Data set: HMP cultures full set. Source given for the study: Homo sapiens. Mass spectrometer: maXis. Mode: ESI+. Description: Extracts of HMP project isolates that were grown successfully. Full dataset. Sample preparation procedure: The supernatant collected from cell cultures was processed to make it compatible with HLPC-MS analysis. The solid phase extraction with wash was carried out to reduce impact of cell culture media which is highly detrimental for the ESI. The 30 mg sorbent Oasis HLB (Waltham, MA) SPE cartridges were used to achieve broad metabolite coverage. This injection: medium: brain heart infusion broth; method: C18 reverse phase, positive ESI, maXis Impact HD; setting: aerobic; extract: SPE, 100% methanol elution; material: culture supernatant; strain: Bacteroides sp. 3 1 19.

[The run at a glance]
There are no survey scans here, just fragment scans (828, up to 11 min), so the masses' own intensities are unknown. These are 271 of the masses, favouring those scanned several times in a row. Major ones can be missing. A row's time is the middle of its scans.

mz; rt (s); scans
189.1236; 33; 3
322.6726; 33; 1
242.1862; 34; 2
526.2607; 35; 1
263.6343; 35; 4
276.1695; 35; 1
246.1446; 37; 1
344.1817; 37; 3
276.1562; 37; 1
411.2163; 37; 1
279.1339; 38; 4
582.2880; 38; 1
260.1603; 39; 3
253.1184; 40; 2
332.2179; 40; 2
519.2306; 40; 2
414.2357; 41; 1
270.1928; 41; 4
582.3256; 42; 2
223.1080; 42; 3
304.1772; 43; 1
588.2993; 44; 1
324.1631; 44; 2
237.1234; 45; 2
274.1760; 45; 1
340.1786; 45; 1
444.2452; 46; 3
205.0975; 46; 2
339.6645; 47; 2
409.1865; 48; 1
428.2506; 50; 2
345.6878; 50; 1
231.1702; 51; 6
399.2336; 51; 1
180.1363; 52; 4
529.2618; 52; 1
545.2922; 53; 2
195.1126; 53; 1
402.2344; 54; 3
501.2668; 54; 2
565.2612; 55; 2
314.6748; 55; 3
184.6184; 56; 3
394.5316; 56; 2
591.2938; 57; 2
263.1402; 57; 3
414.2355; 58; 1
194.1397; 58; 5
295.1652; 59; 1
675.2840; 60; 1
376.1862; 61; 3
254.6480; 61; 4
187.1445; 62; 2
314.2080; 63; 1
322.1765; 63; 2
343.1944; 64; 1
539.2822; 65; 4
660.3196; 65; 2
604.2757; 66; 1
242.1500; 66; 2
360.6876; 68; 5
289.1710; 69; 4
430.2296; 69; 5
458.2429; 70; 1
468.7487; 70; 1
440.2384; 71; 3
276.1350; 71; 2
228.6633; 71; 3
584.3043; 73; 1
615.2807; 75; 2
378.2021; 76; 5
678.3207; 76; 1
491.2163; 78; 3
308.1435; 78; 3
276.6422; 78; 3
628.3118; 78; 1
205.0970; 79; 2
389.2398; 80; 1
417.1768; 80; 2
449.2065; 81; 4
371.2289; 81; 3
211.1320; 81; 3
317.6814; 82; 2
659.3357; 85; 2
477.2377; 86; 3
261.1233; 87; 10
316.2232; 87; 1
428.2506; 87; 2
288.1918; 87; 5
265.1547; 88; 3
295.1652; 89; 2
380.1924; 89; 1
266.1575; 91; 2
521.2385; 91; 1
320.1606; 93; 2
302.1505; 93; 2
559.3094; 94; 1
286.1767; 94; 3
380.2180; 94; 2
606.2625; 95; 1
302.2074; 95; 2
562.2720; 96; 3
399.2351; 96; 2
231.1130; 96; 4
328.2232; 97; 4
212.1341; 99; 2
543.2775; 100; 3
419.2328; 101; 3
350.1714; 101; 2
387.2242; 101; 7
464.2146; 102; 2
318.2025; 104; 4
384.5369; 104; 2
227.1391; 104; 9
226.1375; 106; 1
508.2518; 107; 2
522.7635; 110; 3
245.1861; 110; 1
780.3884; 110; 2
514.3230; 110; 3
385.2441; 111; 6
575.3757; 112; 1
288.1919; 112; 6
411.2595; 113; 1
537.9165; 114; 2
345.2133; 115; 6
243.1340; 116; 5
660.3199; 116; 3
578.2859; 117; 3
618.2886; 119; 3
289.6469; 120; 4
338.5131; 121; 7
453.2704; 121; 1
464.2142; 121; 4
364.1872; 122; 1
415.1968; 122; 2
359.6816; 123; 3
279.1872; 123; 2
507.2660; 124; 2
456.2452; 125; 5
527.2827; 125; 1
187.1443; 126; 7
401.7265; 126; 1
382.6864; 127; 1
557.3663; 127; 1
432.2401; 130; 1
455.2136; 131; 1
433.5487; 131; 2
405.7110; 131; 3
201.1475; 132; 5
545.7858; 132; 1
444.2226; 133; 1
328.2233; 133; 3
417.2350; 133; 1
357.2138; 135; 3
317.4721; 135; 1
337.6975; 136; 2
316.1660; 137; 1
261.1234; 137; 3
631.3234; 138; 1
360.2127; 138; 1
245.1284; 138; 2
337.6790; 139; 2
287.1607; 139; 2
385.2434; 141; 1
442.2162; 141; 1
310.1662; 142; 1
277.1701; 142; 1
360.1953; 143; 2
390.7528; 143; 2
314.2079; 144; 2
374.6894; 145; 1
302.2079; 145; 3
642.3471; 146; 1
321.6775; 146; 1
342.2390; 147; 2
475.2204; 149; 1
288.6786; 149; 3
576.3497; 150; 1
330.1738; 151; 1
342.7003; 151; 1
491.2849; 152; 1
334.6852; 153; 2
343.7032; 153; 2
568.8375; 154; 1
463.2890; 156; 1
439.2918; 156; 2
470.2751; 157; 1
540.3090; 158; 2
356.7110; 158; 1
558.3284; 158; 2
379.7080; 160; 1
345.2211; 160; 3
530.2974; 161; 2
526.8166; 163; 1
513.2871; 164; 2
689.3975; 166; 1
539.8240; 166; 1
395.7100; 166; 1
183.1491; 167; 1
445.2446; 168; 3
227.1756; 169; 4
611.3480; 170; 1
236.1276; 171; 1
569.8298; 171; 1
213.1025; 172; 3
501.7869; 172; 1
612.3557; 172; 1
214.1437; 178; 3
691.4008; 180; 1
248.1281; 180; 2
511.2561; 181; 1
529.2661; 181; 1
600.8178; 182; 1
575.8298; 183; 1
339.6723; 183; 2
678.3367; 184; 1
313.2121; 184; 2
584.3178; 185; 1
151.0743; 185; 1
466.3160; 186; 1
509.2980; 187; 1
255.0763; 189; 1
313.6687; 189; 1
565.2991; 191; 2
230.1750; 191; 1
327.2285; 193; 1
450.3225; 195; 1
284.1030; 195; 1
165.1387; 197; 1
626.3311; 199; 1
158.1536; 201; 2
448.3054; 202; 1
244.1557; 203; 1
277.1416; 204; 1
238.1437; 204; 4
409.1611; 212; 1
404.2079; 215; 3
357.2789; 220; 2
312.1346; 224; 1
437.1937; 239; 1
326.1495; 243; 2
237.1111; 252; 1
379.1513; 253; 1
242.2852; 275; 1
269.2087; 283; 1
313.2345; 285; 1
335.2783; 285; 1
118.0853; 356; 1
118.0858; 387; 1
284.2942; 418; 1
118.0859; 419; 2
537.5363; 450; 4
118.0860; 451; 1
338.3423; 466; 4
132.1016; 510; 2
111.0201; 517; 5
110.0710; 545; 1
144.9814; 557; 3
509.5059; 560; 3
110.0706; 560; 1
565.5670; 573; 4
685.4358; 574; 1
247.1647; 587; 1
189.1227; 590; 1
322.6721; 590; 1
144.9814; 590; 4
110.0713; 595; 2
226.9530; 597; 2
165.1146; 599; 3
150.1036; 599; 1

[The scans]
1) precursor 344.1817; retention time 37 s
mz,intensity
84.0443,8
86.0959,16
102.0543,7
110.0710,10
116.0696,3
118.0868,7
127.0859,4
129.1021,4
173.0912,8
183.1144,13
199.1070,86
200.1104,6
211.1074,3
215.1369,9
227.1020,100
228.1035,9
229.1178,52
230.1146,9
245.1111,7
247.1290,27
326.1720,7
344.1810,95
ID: [M+H]+ of C15H25N3O6; a weak lead is Pro-Glu-Val, CC(C)C(NC(=O)C(CCC(=O)O)NC(=O)C1CCCN1)C(=O)O or something close to it. Estimated probability 0.63. Likely class: Carboxylic acids and derivatives.
Annotated peaks:
  m/z 344.1810 C15H26N3O6+ (precursor)
  m/z 326.1720 C15H24N3O5+
  m/z 247.1290 C10H19N2O5+
  m/z 245.1111 C10H17N2O5+
  m/z 229.1178 C10H17N2O4+
  m/z 227.1020 C10H15N2O4+
  m/z 215.1369 C10H19N2O3+
  m/z 199.1070 C9H15N2O3+
  m/z 173.0912 C7H13N2O3+
  m/z 118.0868 C5H12NO2+
  m/z 110.0710 C5H8N3+
  m/z 102.0543 C4H8NO2+
  m/z 86.0959 C5H12N+
  m/z 84.0443 C4H6NO+

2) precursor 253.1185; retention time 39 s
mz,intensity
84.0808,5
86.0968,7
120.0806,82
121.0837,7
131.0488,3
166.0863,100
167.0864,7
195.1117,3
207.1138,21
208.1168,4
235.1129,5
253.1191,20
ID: C12H16N2O4, [M+H]+: Ser-phe or an isomer (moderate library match). NC(CO)C(=O)NC(Cc1ccccc1)C(=O)O. (Organic acids and derivatives > Carboxylic acids and derivatives).
Annotated peaks:
  m/z 253.1191 C12H17N2O4+ (precursor)
  m/z 207.1138 C11H15N2O2+
  m/z 195.1117 C10H15N2O2+
  m/z 166.0863 C9H12NO2+
  m/z 131.0488 C9H7O+
  m/z 86.0968 C5H12N+
  m/z 84.0808 C5H10N+

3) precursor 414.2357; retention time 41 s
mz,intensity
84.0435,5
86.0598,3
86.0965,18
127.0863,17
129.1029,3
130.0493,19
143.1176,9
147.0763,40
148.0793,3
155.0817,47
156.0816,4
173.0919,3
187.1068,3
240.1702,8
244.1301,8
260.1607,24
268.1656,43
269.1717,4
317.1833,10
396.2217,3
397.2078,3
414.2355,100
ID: [M+H]+ of C18H31N5O6; a weak lead is CC(C)CC(NC(=O)CNC(=O)C1CCCN1)C(=O)NC(CCC(N)=O)C(=O)O or something close to it. Estimated probability 0.51. Likely class: Polypeptides.
Annotated peaks:
  m/z 414.2355 C18H32N5O6+ (precursor)
  m/z 397.2078 C18H29N4O6+
  m/z 396.2217 C18H30N5O5+
  m/z 268.1656 C13H22N3O3+
  m/z 260.1607 C11H22N3O4+
  m/z 240.1702 C12H22N3O2+
  m/z 187.1068 C8H15N2O3+
  m/z 173.0919 C7H13N2O3+
  m/z 156.0816 C11H10N+
  m/z 155.0817 C7H11N2O2+
  m/z 147.0763 C5H11N2O3+
  m/z 143.1176 C7H15N2O+
  m/z 130.0493 C5H8NO3+
  m/z 127.0863 C6H11N2O+
  m/z 86.0965 C5H12N+
  m/z 86.0598 C4H8NO+
  m/z 84.0435 C4H6NO+
Structure candidates for C18H31N5O6 [M+H]+, most likely first:
  CC(C)CC(NC(=O)CNC(=O)C1CCCN1)C(=O)NC(CCC(N)=O)C(=O)O: 0.23
  CCC(C)C(NC(=O)CNC(=O)C1CCCN1)C(=O)NC(CCC(N)=O)C(=O)O (in silico): 0.04
  something else: 0.73

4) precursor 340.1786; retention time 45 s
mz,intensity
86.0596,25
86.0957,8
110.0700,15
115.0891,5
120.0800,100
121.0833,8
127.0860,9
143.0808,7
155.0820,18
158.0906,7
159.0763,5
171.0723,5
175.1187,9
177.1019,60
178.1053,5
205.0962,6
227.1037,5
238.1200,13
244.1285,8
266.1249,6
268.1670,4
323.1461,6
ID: [M+H]+ of C18H21N5O2; a weak lead is Alogliptin, Cn1c(=O)cc(N2CCCC(N)C2)n(Cc2ccccc2C#N)c1=O or something close to it. This scan alone may not settle the call. Estimated probability 0.51.
Annotated peaks:
  m/z 238.1200 C14H14N4+•
  m/z 205.0962 C11H13N2O2+
  m/z 177.1019 C10H13N2O+
  m/z 175.1187 C6H15N4O2+
  m/z 155.0820 C7H11N2O2+
  m/z 143.0808 C6H11N2O2+
  m/z 127.0860 C6H11N2O+
  m/z 110.0700 C5H8N3+
  m/z 86.0957 C5H12N+
  m/z 86.0596 C4H8NO+
Structure candidates for C18H21N5O2 [M+H]+, most likely first:
  Alogliptin, Cn1c(=O)cc(N2CCCC(N)C2)n(Cc2ccccc2C#N)c1=O: 0.27
  something else: 0.73

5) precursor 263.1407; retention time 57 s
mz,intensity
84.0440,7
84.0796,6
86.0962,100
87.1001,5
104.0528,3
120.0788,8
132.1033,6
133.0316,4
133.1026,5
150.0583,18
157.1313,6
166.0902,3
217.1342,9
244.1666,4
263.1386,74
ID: Tentative: H-Ile-Met-OH (C11H22N2O3S, [M+H]+), CCC(C)C(N)C(=O)NC(CCSC)C(=O)O, or a close isomer. Could also be Leu-met (CSCCC(NC(=O)C(N)CC(C)C)C(=O)O). (Organic acids and derivatives / Carboxylic acids and derivatives).
Annotated peaks:
  m/z 263.1386 C11H23N2O3S+ (precursor)
  m/z 150.0583 C5H12NO2S+
  m/z 133.0316 C5H9O2S+
  m/z 104.0528 C4H10NS+
  m/z 86.0962 C5H12N+
  m/z 84.0796 C5H10N+

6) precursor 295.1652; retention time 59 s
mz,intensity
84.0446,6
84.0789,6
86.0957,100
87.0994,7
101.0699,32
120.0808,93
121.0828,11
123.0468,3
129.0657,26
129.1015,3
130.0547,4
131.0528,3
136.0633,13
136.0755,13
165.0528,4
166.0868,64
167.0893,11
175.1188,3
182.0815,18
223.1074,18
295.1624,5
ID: Likely H-Leu-Tyr-OH, CC(C)CC(N)C(=O)NC(Cc1ccc(O)cc1)C(=O)O or a close isomer (C15H22N2O4, [M+H]+). Estimated probability 0.79. Likely class: Carboxylic acids and derivatives.
Annotated peaks:
  m/z 295.1624 C15H23N2O4+ (precursor)
  m/z 223.1074 C11H15N2O3+
  m/z 182.0815 C9H12NO3+
  m/z 166.0868 C9H12NO2+
  m/z 136.0755 C8H10NO+
  m/z 136.0633 C7H8N2O+•
  m/z 129.0657 C5H9N2O2+
  m/z 101.0699 C4H9N2O+
  m/z 86.0957 C5H12N+
  m/z 84.0446 C4H6NO+
Structure candidates for C15H22N2O4 [M+H]+, most likely first:
  H-Leu-Tyr-OH, CC(C)CC(N)C(=O)NC(Cc1ccc(O)cc1)C(=O)O: 0.33
  Ile-Tyr, CCC(C)C(N)C(=O)NC(Cc1ccc(O)cc1)C(=O)O: 0.11
  something else: 0.56

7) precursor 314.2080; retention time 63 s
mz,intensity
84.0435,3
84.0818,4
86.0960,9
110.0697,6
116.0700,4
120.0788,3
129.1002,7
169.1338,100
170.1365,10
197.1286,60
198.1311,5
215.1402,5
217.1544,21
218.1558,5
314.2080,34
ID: Likely Pro-Val-Val, CC(C)C(NC(=O)C(NC(=O)C1CCCN1)C(C)C)C(=O)O or a close isomer (C15H27N3O4, [M+H]+). Estimated probability 0.76. Likely class: Polypeptides.
Annotated peaks:
  m/z 314.2080 C15H28N3O4+ (precursor)
  m/z 217.1544 C10H21N2O3+
  m/z 215.1402 C10H19N2O3+
  m/z 197.1286 C10H17N2O2+
  m/z 169.1338 C9H17N2O+
  m/z 116.0700 C5H10NO2+
  m/z 86.0960 C5H12N+
  m/z 84.0818 C5H10N+

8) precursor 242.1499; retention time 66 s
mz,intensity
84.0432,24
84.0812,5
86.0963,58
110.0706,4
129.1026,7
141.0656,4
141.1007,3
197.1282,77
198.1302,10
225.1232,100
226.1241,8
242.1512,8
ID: [M+H]+ of C11H19N3O3; a weak lead is CC(C)CC1NC(=O)C(CCC(N)=O)NC1=O or something close to it. Estimated probability 0.62.
Annotated peaks:
  m/z 242.1512 C11H20N3O3+ (precursor)
  m/z 225.1232 C11H17N2O3+
  m/z 197.1282 C10H17N2O2+
  m/z 86.0963 C5H12N+
  m/z 84.0812 C5H10N+
  m/z 84.0432 C4H6NO+

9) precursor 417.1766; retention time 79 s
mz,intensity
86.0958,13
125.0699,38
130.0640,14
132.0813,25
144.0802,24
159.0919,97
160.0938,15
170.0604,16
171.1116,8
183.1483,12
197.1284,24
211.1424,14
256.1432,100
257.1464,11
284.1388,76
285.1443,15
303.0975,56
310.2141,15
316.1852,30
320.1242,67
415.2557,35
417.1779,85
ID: Likely O=C(O)CC(NC(=O)C(Cc1c[nH]c2ccccc12)NC(=O)C1CCCN1)C(=O)O or a close isomer (C20H24N4O6, [M+H]+). Estimated probability 0.78.
Annotated peaks:
  m/z 417.1779 C20H25N4O6+ (precursor)
  m/z 320.1242 C15H18N3O5+
  m/z 303.0975 C15H15N2O5+
  m/z 284.1388 C16H18N3O2+
  m/z 256.1432 C15H18N3O+
  m/z 211.1424 C11H19N2O2+
  m/z 197.1284 C10H17N2O2+
  m/z 183.1483 C10H19N2O+
  m/z 171.1116 C8H15N2O2+
  m/z 170.0604 C11H8NO+
  m/z 159.0919 C10H11N2+
  m/z 144.0802 C10H10N+
  m/z 132.0813 C9H10N+
  m/z 130.0640 C9H8N+
  m/z 125.0699 C6H9N2O+
  m/z 86.0958 C5H12N+

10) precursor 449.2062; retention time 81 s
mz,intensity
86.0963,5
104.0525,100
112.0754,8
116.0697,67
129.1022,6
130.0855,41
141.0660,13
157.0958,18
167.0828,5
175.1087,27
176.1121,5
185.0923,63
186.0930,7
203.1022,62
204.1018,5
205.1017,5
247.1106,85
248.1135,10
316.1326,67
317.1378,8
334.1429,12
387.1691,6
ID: Likely CSCCC(NC(=O)C(NC(=O)C(N)C(C)O)C(C)O)C(=O)N1CCCC1C(=O)O or a close isomer (C18H32N4O7S, [M+H]+). Estimated probability 0.78. Likely class: Carboxylic acids and derivatives.
Annotated peaks:
  m/z 387.1691 C16H27N4O5S+
  m/z 334.1429 C13H24N3O5S+
  m/z 316.1326 C13H22N3O4S+
  m/z 247.1106 C10H19N2O3S+
  m/z 204.1018 C12H14NO2+
  m/z 203.1022 C8H15N2O4+
  m/z 185.0923 C8H13N2O3+
  m/z 175.1087 C7H15N2O3+
  m/z 157.0958 C7H13N2O2+
  m/z 141.0660 C6H9N2O2+
  m/z 130.0855 C6H12NO2+
  m/z 116.0697 C5H10NO2+
  m/z 112.0754 C6H10NO+
  m/z 104.0525 C4H10NS+
  m/z 86.0963 C5H12N+

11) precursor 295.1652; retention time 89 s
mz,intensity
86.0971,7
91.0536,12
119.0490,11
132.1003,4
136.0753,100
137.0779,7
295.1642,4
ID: [M+H]+ of H-Tyr-Leu-OH (C15H22N2O4); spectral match. CC(C)CC(NC(=O)C(N)Cc1ccc(O)cc1)C(=O)O The isomer H-Tyr-Ile-OH (CCC(C)C(NC(=O)C(N)Cc1ccc(O)cc1)C(=O)O) fits about as well.
Annotated peaks:
  m/z 295.1642 C15H23N2O4+ (precursor)
  m/z 136.0753 C8H10NO+
  m/z 119.0490 C8H7O+
  m/z 91.0536 C7H7+
  m/z 86.0971 C5H12N+

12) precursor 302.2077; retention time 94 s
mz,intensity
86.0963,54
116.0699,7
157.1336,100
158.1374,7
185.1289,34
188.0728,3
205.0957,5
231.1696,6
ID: [M+H]+ of C14H27N3O4; a weak lead is Ala-Ile-Val, CCC(C)C(NC(=O)C(C)N)C(=O)NC(C(=O)O)C(C)C or something close to it. Estimated probability 0.57.
Annotated peaks:
  m/z 231.1696 C11H23N2O3+
  m/z 185.1289 C9H17N2O2+
  m/z 157.1336 C8H17N2O+
  m/z 116.0699 C5H10NO2+
  m/z 86.0963 C5H12N+

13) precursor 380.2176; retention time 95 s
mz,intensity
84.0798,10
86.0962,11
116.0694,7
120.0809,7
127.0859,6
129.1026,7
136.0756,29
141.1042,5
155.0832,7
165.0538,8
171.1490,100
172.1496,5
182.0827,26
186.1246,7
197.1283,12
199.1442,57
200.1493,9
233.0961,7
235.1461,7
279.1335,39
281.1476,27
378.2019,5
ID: [M+H]+ of C19H29N3O5; a weak lead is Val-Val-Tyr, CC(C)C(N)C(=O)NC(C(=O)NC(Cc1ccc(O)cc1)C(=O)O)C(C)C or something close to it. Estimated probability 0.51. Likely class: Polypeptides.
Annotated peaks:
  m/z 281.1476 C14H21N2O4+
  m/z 279.1335 C14H19N2O4+
  m/z 235.1461 C18H19+
  m/z 233.0961 C17H13O+
  m/z 199.1442 C10H19N2O2+
  m/z 197.1283 C10H17N2O2+
  m/z 182.0827 C12H10N2+•
  m/z 171.1490 C9H19N2O+
  m/z 165.0538 C9H9O3+
  m/z 136.0756 C8H10NO+
  m/z 127.0859 C6H11N2O+
  m/z 116.0694 C5H10NO2+
  m/z 86.0962 C5H12N+
  m/z 84.0798 C5H10N+

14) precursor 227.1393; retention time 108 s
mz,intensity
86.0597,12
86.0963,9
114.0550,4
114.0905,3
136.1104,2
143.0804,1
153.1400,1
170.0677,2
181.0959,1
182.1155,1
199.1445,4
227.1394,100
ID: C11H18N2O3, seen as [M+H]+. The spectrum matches cyclo(L-Leu-L-4-Hyp), CC(C)CC1NC(=O)C2CC(O)CN2C1=O (MSI level 2). Stereochemistry is not determined. Class: Carboxylic acids and derivatives.
Annotated peaks:
  m/z 227.1394 C11H19N2O3+ (precursor)
  m/z 199.1445 C10H19N2O2+
  m/z 143.0804 C6H11N2O2+
  m/z 114.0905 C6H12NO+
  m/z 114.0550 C5H8NO2+
  m/z 86.0963 C5H12N+
  m/z 86.0597 C4H8NO+

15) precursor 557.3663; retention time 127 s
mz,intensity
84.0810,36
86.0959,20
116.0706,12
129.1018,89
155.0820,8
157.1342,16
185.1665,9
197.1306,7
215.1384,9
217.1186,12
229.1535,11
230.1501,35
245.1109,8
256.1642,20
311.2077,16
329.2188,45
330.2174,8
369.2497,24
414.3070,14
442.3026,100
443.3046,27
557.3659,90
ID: [M+H]+ of C26H48N6O7; a weak lead is CCC(C)C(NC(=O)C(NC(=O)C(CCCCN)NC(=O)C(N)C(C)O)C(C)C)C(=O)N1CCCC1C(=O)O or something close to it. Estimated probability 0.51.
Annotated peaks:
  m/z 557.3659 C26H49N6O7+ (precursor)
  m/z 442.3026 C21H40N5O5+
  m/z 414.3070 C20H40N5O4+
  m/z 369.2497 C18H33N4O4+
  m/z 329.2188 C15H29N4O4+
  m/z 256.1642 C12H22N3O3+
  m/z 230.1501 C10H20N3O3+
  m/z 229.1535 C11H21N2O3+
  m/z 215.1384 C10H19N2O3+
  m/z 197.1306 C15H17+
  m/z 157.1342 C8H17N2O+
  m/z 155.0820 C7H11N2O2+
  m/z 116.0706 C5H10NO2+
  m/z 86.0959 C5H12N+
  m/z 84.0810 C5H10N+
Structure candidates for C26H48N6O7 [M+H]+, most likely first:
  CCC(C)C(NC(=O)C(NC(=O)C(CCCCN)NC(=O)C(N)C(C)O)C(C)C)C(=O)N1CCCC1C(=O)O: 0.16
  something else: 0.84

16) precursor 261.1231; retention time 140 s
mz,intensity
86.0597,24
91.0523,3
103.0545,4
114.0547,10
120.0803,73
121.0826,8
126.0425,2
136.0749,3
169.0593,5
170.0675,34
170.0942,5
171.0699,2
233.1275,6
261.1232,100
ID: Formula C14H16N2O3, ion [M+H]+. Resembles cyclo(Phe-4-Hyp) (O=C1NC(Cc2ccccc2)C(=O)N2CC(O)CC12) but not peak for peak; possibly an isomer.
Annotated peaks:
  m/z 261.1232 C14H17N2O3+ (precursor)
  m/z 233.1275 C13H17N2O2+
  m/z 170.0675 C7H10N2O3+•
  m/z 114.0547 C5H8NO2+
  m/z 103.0545 C8H7+

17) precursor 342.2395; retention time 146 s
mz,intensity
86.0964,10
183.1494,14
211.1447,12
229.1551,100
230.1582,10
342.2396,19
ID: Level 2: diprotin A | C17H31N3O4 | [M+H]+ | CCC(C)C(N)C(=O)N1CCCC1C(=O)NC(C(=O)O)C(C)CC Isomers are not excluded.
Annotated peaks:
  m/z 342.2396 C17H32N3O4+ (precursor)
  m/z 229.1551 C11H21N2O3+
  m/z 211.1447 C11H19N2O2+
  m/z 183.1494 C10H19N2O+
  m/z 86.0964 C5H12N+

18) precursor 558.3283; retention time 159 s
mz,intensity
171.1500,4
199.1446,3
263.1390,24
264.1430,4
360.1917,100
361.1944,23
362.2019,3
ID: Likely CC(C)C(N)C(=O)NC(C(=O)N1CCCC1C(=O)N1CCCC1C(=O)NC(Cc1ccccc1)C(=O)O)C(C)C or a close isomer (C29H43N5O6, [M+H]+). Estimated probability 0.78. Likely class: Polypeptides.
Annotated peaks:
  m/z 360.1917 C19H26N3O4+
  m/z 263.1390 C14H19N2O3+

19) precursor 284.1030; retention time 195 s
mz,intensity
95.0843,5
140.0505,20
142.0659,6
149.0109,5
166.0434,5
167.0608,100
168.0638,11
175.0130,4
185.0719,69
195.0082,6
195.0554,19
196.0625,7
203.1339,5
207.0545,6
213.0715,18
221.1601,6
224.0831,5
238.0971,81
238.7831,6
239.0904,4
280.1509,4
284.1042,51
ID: [M+H]+ of C15H13N3O3; best candidate, uncertain: 2-(9H-pyrido[3,4-b]indole-3-carbonylamino)propanoic acid, CC(NC(=O)c1cc2c(cn1)[nH]c1ccccc12)C(=O)O. Estimated probability 0.60.
Annotated peaks:
  m/z 284.1042 C15H14N3O3+ (precursor)
  m/z 238.0971 C14H12N3O+
  m/z 207.0545 C13H7N2O+
  m/z 195.0554 C12H7N2O+
  m/z 185.0719 C11H9N2O+
  m/z 167.0608 C11H7N2+
  m/z 142.0659 C10H8N+
Structure candidates for C15H13N3O3 [M+H]+, most likely first:
  2-(9H-pyrido[3,4-b]indole-3-carbonylamino)propanoic acid, CC(NC(=O)c1cc2c(cn1)[nH]c1ccccc12)C(=O)O: 0.60
  CC(NC(=O)c1nccc2c1[nH]c1ccccc12)C(=O)O (in silico): 0.05
  something else: 0.35

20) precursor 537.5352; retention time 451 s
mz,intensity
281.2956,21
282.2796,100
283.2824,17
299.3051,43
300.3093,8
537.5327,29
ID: [M+H]+ of C34H68N2O2; a weak lead is N-[2-(hexadecanoylamino)ethyl]hexadecanamide, CCCCCCCCCCCCCCCC(=O)NCCNC(=O)CCCCCCCCCCCCCCC or something close to it. Estimated probability 0.68.
Annotated peaks:
  m/z 537.5327 C34H69N2O2+ (precursor)
  m/z 299.3051 C18H39N2O+
  m/z 282.2796 C18H36NO+
  m/z 281.2956 C18H37N2+

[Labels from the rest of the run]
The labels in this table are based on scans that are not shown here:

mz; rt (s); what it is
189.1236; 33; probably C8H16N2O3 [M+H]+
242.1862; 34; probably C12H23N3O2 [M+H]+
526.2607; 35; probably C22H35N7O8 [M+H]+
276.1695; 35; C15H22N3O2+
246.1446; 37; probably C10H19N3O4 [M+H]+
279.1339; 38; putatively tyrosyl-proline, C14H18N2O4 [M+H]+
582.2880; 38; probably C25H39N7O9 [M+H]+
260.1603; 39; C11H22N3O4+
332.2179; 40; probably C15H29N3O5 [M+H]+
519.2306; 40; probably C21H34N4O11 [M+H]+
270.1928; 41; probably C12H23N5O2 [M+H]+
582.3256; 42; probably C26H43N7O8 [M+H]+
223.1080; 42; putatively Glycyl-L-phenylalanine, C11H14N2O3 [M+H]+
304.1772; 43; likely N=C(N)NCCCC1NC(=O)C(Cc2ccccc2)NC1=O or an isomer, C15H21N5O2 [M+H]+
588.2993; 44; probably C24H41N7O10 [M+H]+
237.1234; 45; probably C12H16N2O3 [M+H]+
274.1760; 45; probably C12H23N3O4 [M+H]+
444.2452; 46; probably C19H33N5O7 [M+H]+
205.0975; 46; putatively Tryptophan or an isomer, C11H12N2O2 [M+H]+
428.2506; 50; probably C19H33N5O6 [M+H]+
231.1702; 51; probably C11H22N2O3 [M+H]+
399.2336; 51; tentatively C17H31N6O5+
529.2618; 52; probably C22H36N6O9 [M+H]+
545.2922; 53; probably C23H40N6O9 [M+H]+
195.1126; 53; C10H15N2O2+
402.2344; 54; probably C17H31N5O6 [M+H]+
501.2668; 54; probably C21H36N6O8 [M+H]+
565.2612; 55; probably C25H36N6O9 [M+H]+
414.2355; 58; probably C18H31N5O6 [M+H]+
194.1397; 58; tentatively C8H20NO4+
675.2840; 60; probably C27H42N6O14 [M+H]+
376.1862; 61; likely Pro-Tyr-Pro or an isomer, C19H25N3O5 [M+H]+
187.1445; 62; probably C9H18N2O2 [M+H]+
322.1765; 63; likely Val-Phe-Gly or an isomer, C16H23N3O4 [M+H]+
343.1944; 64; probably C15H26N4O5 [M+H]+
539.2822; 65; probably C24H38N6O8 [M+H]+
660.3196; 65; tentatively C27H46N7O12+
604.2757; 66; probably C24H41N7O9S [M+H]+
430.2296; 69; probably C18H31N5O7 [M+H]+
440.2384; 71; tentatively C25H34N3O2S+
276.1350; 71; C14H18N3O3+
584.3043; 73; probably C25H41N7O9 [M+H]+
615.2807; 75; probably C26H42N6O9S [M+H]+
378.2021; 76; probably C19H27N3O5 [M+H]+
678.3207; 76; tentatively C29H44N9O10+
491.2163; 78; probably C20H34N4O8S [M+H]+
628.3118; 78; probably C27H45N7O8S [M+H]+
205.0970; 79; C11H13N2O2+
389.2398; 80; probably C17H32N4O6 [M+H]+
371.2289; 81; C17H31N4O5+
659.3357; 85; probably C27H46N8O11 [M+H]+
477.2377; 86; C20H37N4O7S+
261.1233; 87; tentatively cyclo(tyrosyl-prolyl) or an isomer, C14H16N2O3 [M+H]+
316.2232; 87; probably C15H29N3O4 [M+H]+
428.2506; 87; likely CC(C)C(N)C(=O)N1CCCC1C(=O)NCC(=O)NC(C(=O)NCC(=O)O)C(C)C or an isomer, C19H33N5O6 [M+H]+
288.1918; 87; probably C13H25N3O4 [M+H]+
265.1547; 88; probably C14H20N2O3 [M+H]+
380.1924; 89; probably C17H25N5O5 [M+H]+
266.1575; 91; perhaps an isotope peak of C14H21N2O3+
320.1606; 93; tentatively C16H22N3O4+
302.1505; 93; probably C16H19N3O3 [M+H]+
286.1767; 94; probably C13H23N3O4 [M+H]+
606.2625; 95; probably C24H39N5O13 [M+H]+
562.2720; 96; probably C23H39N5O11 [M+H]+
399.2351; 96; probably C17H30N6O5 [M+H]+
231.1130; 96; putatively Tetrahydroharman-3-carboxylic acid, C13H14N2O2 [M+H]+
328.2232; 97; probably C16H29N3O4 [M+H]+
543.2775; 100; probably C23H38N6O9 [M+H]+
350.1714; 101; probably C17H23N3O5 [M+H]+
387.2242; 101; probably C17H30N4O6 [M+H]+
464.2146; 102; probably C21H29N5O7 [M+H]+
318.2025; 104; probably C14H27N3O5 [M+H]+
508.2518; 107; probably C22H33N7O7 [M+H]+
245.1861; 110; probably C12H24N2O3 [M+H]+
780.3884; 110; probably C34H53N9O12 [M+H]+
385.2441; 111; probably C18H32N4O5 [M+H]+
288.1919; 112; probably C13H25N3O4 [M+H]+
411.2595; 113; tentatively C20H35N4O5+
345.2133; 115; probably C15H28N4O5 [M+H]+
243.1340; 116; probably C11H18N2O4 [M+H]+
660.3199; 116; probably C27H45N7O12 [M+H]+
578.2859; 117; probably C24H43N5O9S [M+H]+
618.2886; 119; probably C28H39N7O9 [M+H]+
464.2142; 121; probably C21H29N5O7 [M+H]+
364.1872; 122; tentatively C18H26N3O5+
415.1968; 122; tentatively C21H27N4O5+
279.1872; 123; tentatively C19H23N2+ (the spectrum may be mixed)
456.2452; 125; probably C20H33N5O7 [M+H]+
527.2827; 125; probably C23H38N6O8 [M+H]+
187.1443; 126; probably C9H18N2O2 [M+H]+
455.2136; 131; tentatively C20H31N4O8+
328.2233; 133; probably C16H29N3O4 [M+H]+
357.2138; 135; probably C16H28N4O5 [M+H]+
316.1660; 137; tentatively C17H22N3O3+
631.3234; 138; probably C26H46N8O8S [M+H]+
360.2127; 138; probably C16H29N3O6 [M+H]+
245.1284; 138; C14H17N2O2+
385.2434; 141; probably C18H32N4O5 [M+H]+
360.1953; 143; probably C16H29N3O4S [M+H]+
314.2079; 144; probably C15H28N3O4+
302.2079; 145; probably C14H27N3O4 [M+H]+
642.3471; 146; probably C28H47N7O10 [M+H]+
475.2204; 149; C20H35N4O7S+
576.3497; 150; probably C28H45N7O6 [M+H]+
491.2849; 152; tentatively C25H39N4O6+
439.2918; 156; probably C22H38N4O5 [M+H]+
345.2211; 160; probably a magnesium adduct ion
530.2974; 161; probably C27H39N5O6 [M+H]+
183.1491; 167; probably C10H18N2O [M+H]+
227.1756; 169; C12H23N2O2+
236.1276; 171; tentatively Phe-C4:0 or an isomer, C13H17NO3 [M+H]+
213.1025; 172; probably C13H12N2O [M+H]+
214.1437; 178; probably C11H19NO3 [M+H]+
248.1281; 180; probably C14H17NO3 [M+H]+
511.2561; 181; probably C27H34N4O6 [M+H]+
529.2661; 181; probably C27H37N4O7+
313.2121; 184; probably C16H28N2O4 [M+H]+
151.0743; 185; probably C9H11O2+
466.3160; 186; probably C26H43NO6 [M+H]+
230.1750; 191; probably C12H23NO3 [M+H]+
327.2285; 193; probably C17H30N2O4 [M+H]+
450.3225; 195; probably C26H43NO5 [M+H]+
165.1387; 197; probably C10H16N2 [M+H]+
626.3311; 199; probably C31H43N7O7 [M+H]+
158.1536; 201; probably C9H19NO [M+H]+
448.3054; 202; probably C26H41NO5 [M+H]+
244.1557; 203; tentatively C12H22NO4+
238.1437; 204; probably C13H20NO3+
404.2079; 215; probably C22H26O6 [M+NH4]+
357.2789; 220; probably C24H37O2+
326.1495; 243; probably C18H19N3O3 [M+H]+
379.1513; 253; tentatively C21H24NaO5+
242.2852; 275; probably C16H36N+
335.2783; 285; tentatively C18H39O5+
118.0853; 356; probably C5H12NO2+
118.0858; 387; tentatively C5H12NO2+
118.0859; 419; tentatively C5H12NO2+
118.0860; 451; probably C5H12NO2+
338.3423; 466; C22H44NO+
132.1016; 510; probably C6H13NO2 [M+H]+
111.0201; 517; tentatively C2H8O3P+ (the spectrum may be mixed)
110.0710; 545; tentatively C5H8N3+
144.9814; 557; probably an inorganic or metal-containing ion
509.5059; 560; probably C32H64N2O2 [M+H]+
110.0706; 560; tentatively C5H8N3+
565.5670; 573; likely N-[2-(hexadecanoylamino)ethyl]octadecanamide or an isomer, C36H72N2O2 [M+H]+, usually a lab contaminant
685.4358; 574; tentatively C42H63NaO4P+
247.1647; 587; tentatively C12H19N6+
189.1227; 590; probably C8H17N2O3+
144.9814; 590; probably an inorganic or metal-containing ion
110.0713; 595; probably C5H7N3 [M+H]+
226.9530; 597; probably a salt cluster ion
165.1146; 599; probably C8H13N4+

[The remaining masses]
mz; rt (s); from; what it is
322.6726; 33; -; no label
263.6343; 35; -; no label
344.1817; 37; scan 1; tentatively Pro-Glu-Val or an isomer, C15H25N3O6 [M+H]+
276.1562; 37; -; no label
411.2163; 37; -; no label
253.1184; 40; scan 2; tentatively Ser-phe or an isomer, C12H16N2O4 [M+H]+
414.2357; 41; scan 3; tentatively CC(C)CC(NC(=O)CNC(=O)C1CCCN1)C(=O)NC(CCC(N)=O)C(=O)O or an isomer, C18H31N5O6 [M+H]+
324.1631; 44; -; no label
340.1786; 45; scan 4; tentatively Alogliptin or an isomer, C18H21N5O2 [M+H]+
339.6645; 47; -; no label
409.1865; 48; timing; probably [2M+H]+ of the molecule that gives 205.0975 (putatively Tryptophan or an isomer)
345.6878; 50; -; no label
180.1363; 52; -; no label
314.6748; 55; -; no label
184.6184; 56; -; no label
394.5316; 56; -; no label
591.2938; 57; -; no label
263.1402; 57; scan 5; tentatively H-Ile-Met-OH or an isomer, C11H22N2O3S [M+H]+
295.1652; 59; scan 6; likely H-Leu-Tyr-OH or an isomer, C15H22N2O4 [M+H]+
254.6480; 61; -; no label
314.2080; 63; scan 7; likely Pro-Val-Val or an isomer, C15H27N3O4 [M+H]+
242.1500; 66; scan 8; tentatively CC(C)CC1NC(=O)C(CCC(N)=O)NC1=O or an isomer, C11H19N3O3 [M+H]+
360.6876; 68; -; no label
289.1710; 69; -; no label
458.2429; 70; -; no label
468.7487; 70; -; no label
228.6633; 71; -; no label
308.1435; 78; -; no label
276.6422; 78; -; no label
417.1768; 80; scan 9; likely O=C(O)CC(NC(=O)C(Cc1c[nH]c2ccccc12)NC(=O)C1CCCN1)C(=O)O or an isomer, C20H24N4O6 [M+H]+
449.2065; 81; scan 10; likely CSCCC(NC(=O)C(NC(=O)C(N)C(C)O)C(C)O)C(=O)N1CCCC1C(=O)O or an isomer, C18H32N4O7S [M+H]+
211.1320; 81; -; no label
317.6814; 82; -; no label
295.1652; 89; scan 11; putatively H-Tyr-Leu-OH or an isomer, C15H22N2O4 [M+H]+
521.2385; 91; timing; probably [2M+H]+ of the molecule that gives 261.1233 (tentatively cyclo(tyrosyl-prolyl) or an isomer)
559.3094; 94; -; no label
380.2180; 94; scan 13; tentatively Val-Val-Tyr or an isomer, C19H29N3O5 [M+H]+
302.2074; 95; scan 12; tentatively Ala-Ile-Val or an isomer, C14H27N3O4 [M+H]+
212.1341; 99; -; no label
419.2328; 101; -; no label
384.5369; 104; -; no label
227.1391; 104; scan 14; putatively cyclo(L-Leu-L-4-Hyp) or an isomer, C11H18N2O3 [M+H]+
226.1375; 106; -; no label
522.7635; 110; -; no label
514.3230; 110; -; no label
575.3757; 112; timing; probably [2M+H]+ of the molecule that gives 288.1919 (C13H25N3O4)
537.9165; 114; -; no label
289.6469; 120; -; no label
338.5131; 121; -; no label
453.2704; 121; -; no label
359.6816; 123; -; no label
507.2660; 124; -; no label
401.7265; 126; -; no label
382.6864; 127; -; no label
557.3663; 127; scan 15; tentatively CCC(C)C(NC(=O)C(NC(=O)C(CCCCN)NC(=O)C(N)C(C)O)C(C)C)C(=O)N1CCCC1C(=O)O or an isomer, C26H48N6O7 [M+H]+
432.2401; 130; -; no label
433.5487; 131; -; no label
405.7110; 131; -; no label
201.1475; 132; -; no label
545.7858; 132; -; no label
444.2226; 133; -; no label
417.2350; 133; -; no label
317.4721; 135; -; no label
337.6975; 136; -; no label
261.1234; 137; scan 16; tentatively cyclo(Phe-4-Hyp) or an isomer, C14H16N2O3 [M+H]+
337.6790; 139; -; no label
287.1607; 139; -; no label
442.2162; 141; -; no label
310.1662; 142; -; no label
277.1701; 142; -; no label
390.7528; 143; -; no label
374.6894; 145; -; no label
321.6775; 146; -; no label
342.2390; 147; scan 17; putatively diprotin A or an isomer, C17H31N3O4 [M+H]+
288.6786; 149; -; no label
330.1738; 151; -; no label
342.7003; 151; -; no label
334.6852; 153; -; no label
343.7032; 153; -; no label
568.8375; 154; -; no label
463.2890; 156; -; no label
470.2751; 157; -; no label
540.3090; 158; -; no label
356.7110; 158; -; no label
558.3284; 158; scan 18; likely CC(C)C(N)C(=O)NC(C(=O)N1CCCC1C(=O)N1CCCC1C(=O)NC(Cc1ccccc1)C(=O)O)C(C)C or an isomer, C29H43N5O6 [M+H]+
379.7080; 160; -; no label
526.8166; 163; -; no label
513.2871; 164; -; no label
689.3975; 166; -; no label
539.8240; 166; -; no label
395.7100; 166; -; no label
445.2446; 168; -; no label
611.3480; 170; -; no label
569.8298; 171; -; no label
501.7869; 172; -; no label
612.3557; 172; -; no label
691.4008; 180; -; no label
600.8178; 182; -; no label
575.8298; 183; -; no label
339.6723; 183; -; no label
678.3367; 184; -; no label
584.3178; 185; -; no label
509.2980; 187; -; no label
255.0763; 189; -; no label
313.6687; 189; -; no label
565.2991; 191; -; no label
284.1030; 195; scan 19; tentatively 2-(9H-pyrido[3,4-b]indole-3-carbonylamino)propanoic acid, C15H13N3O3 [M+H]+
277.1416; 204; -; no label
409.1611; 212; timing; probably [M+Na]+ of the molecule that gives 404.2079 (C22H26O6)
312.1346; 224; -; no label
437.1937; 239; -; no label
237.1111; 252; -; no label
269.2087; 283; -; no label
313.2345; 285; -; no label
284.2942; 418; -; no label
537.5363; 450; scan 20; tentatively N-[2-(hexadecanoylamino)ethyl]hexadecanamide or an isomer, C34H68N2O2 [M+H]+, usually a lab contaminant
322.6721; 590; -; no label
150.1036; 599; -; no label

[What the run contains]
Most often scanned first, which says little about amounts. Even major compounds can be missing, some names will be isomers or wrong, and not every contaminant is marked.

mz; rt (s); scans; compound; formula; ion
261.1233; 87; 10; tentatively cyclo(tyrosyl-prolyl) or an isomer; C14H16N2O3; [M+H]+
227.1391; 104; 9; putatively cyclo(L-Leu-L-4-Hyp) or an isomer; C11H18N2O3; [M+H]+
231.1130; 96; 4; putatively Tetrahydroharman-3-carboxylic acid; C13H14N2O2; [M+H]+
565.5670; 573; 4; likely N-[2-(hexadecanoylamino)ethyl]octadecanamide or an isomer, usually a lab contaminant; C36H72N2O2; [M+H]+
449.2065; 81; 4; likely CSCCC(NC(=O)C(NC(=O)C(N)C(C)O)C(C)O)C(=O)N1CCCC1C(=O)O or an isomer; C18H32N4O7S; [M+H]+
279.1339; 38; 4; putatively tyrosyl-proline; C14H18N2O4; [M+H]+
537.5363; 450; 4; tentatively N-[2-(hexadecanoylamino)ethyl]hexadecanamide or an isomer, usually a lab contaminant; C34H68N2O2; [M+H]+
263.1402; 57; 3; tentatively H-Ile-Met-OH or an isomer; C11H22N2O3S; [M+H]+
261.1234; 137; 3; tentatively cyclo(Phe-4-Hyp) or an isomer; C14H16N2O3; [M+H]+
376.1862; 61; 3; likely Pro-Tyr-Pro or an isomer; C19H25N3O5; [M+H]+
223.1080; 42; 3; putatively Glycyl-L-phenylalanine; C11H14N2O3; [M+H]+
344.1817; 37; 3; tentatively Pro-Glu-Val or an isomer; C15H25N3O6; [M+H]+
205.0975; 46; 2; putatively Tryptophan or an isomer; C11H12N2O2; [M+H]+
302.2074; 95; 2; tentatively Ala-Ile-Val or an isomer; C14H27N3O4; [M+H]+
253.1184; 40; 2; tentatively Ser-phe or an isomer; C12H16N2O4; [M+H]+
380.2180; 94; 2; tentatively Val-Val-Tyr or an isomer; C19H29N3O5; [M+H]+
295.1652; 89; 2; putatively H-Tyr-Leu-OH or an isomer; C15H22N2O4; [M+H]+
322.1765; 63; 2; likely Val-Phe-Gly or an isomer; C16H23N3O4; [M+H]+
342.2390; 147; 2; putatively diprotin A or an isomer; C17H31N3O4; [M+H]+
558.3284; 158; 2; likely CC(C)C(N)C(=O)NC(C(=O)N1CCCC1C(=O)N1CCCC1C(=O)NC(Cc1ccccc1)C(=O)O)C(C)C or an isomer; C29H43N5O6; [M+H]+
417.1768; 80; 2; likely O=C(O)CC(NC(=O)C(Cc1c[nH]c2ccccc12)NC(=O)C1CCCN1)C(=O)O or an isomer; C20H24N4O6; [M+H]+
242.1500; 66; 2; tentatively CC(C)CC1NC(=O)C(CCC(N)=O)NC1=O or an isomer; C11H19N3O3; [M+H]+
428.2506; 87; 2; likely CC(C)C(N)C(=O)N1CCCC1C(=O)NCC(=O)NC(C(=O)NCC(=O)O)C(C)C or an isomer; C19H33N5O6; [M+H]+
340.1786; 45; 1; tentatively Alogliptin or an isomer; C18H21N5O2; [M+H]+
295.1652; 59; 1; likely H-Leu-Tyr-OH or an isomer; C15H22N2O4; [M+H]+
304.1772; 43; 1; likely N=C(N)NCCCC1NC(=O)C(Cc2ccccc2)NC1=O or an isomer; C15H21N5O2; [M+H]+
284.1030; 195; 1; tentatively 2-(9H-pyrido[3,4-b]indole-3-carbonylamino)propanoic acid; C15H13N3O3; [M+H]+
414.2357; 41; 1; tentatively CC(C)CC(NC(=O)CNC(=O)C1CCCN1)C(=O)NC(CCC(N)=O)C(=O)O or an isomer; C18H31N5O6; [M+H]+
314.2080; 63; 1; likely Pro-Val-Val or an isomer; C15H27N3O4; [M+H]+
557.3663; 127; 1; tentatively CCC(C)C(NC(=O)C(NC(=O)C(CCCCN)NC(=O)C(N)C(C)O)C(C)C)C(=O)N1CCCC1C(=O)O or an isomer; C26H48N6O7; [M+H]+
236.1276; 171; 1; tentatively Phe-C4:0 or an isomer; C13H17NO3; [M+H]+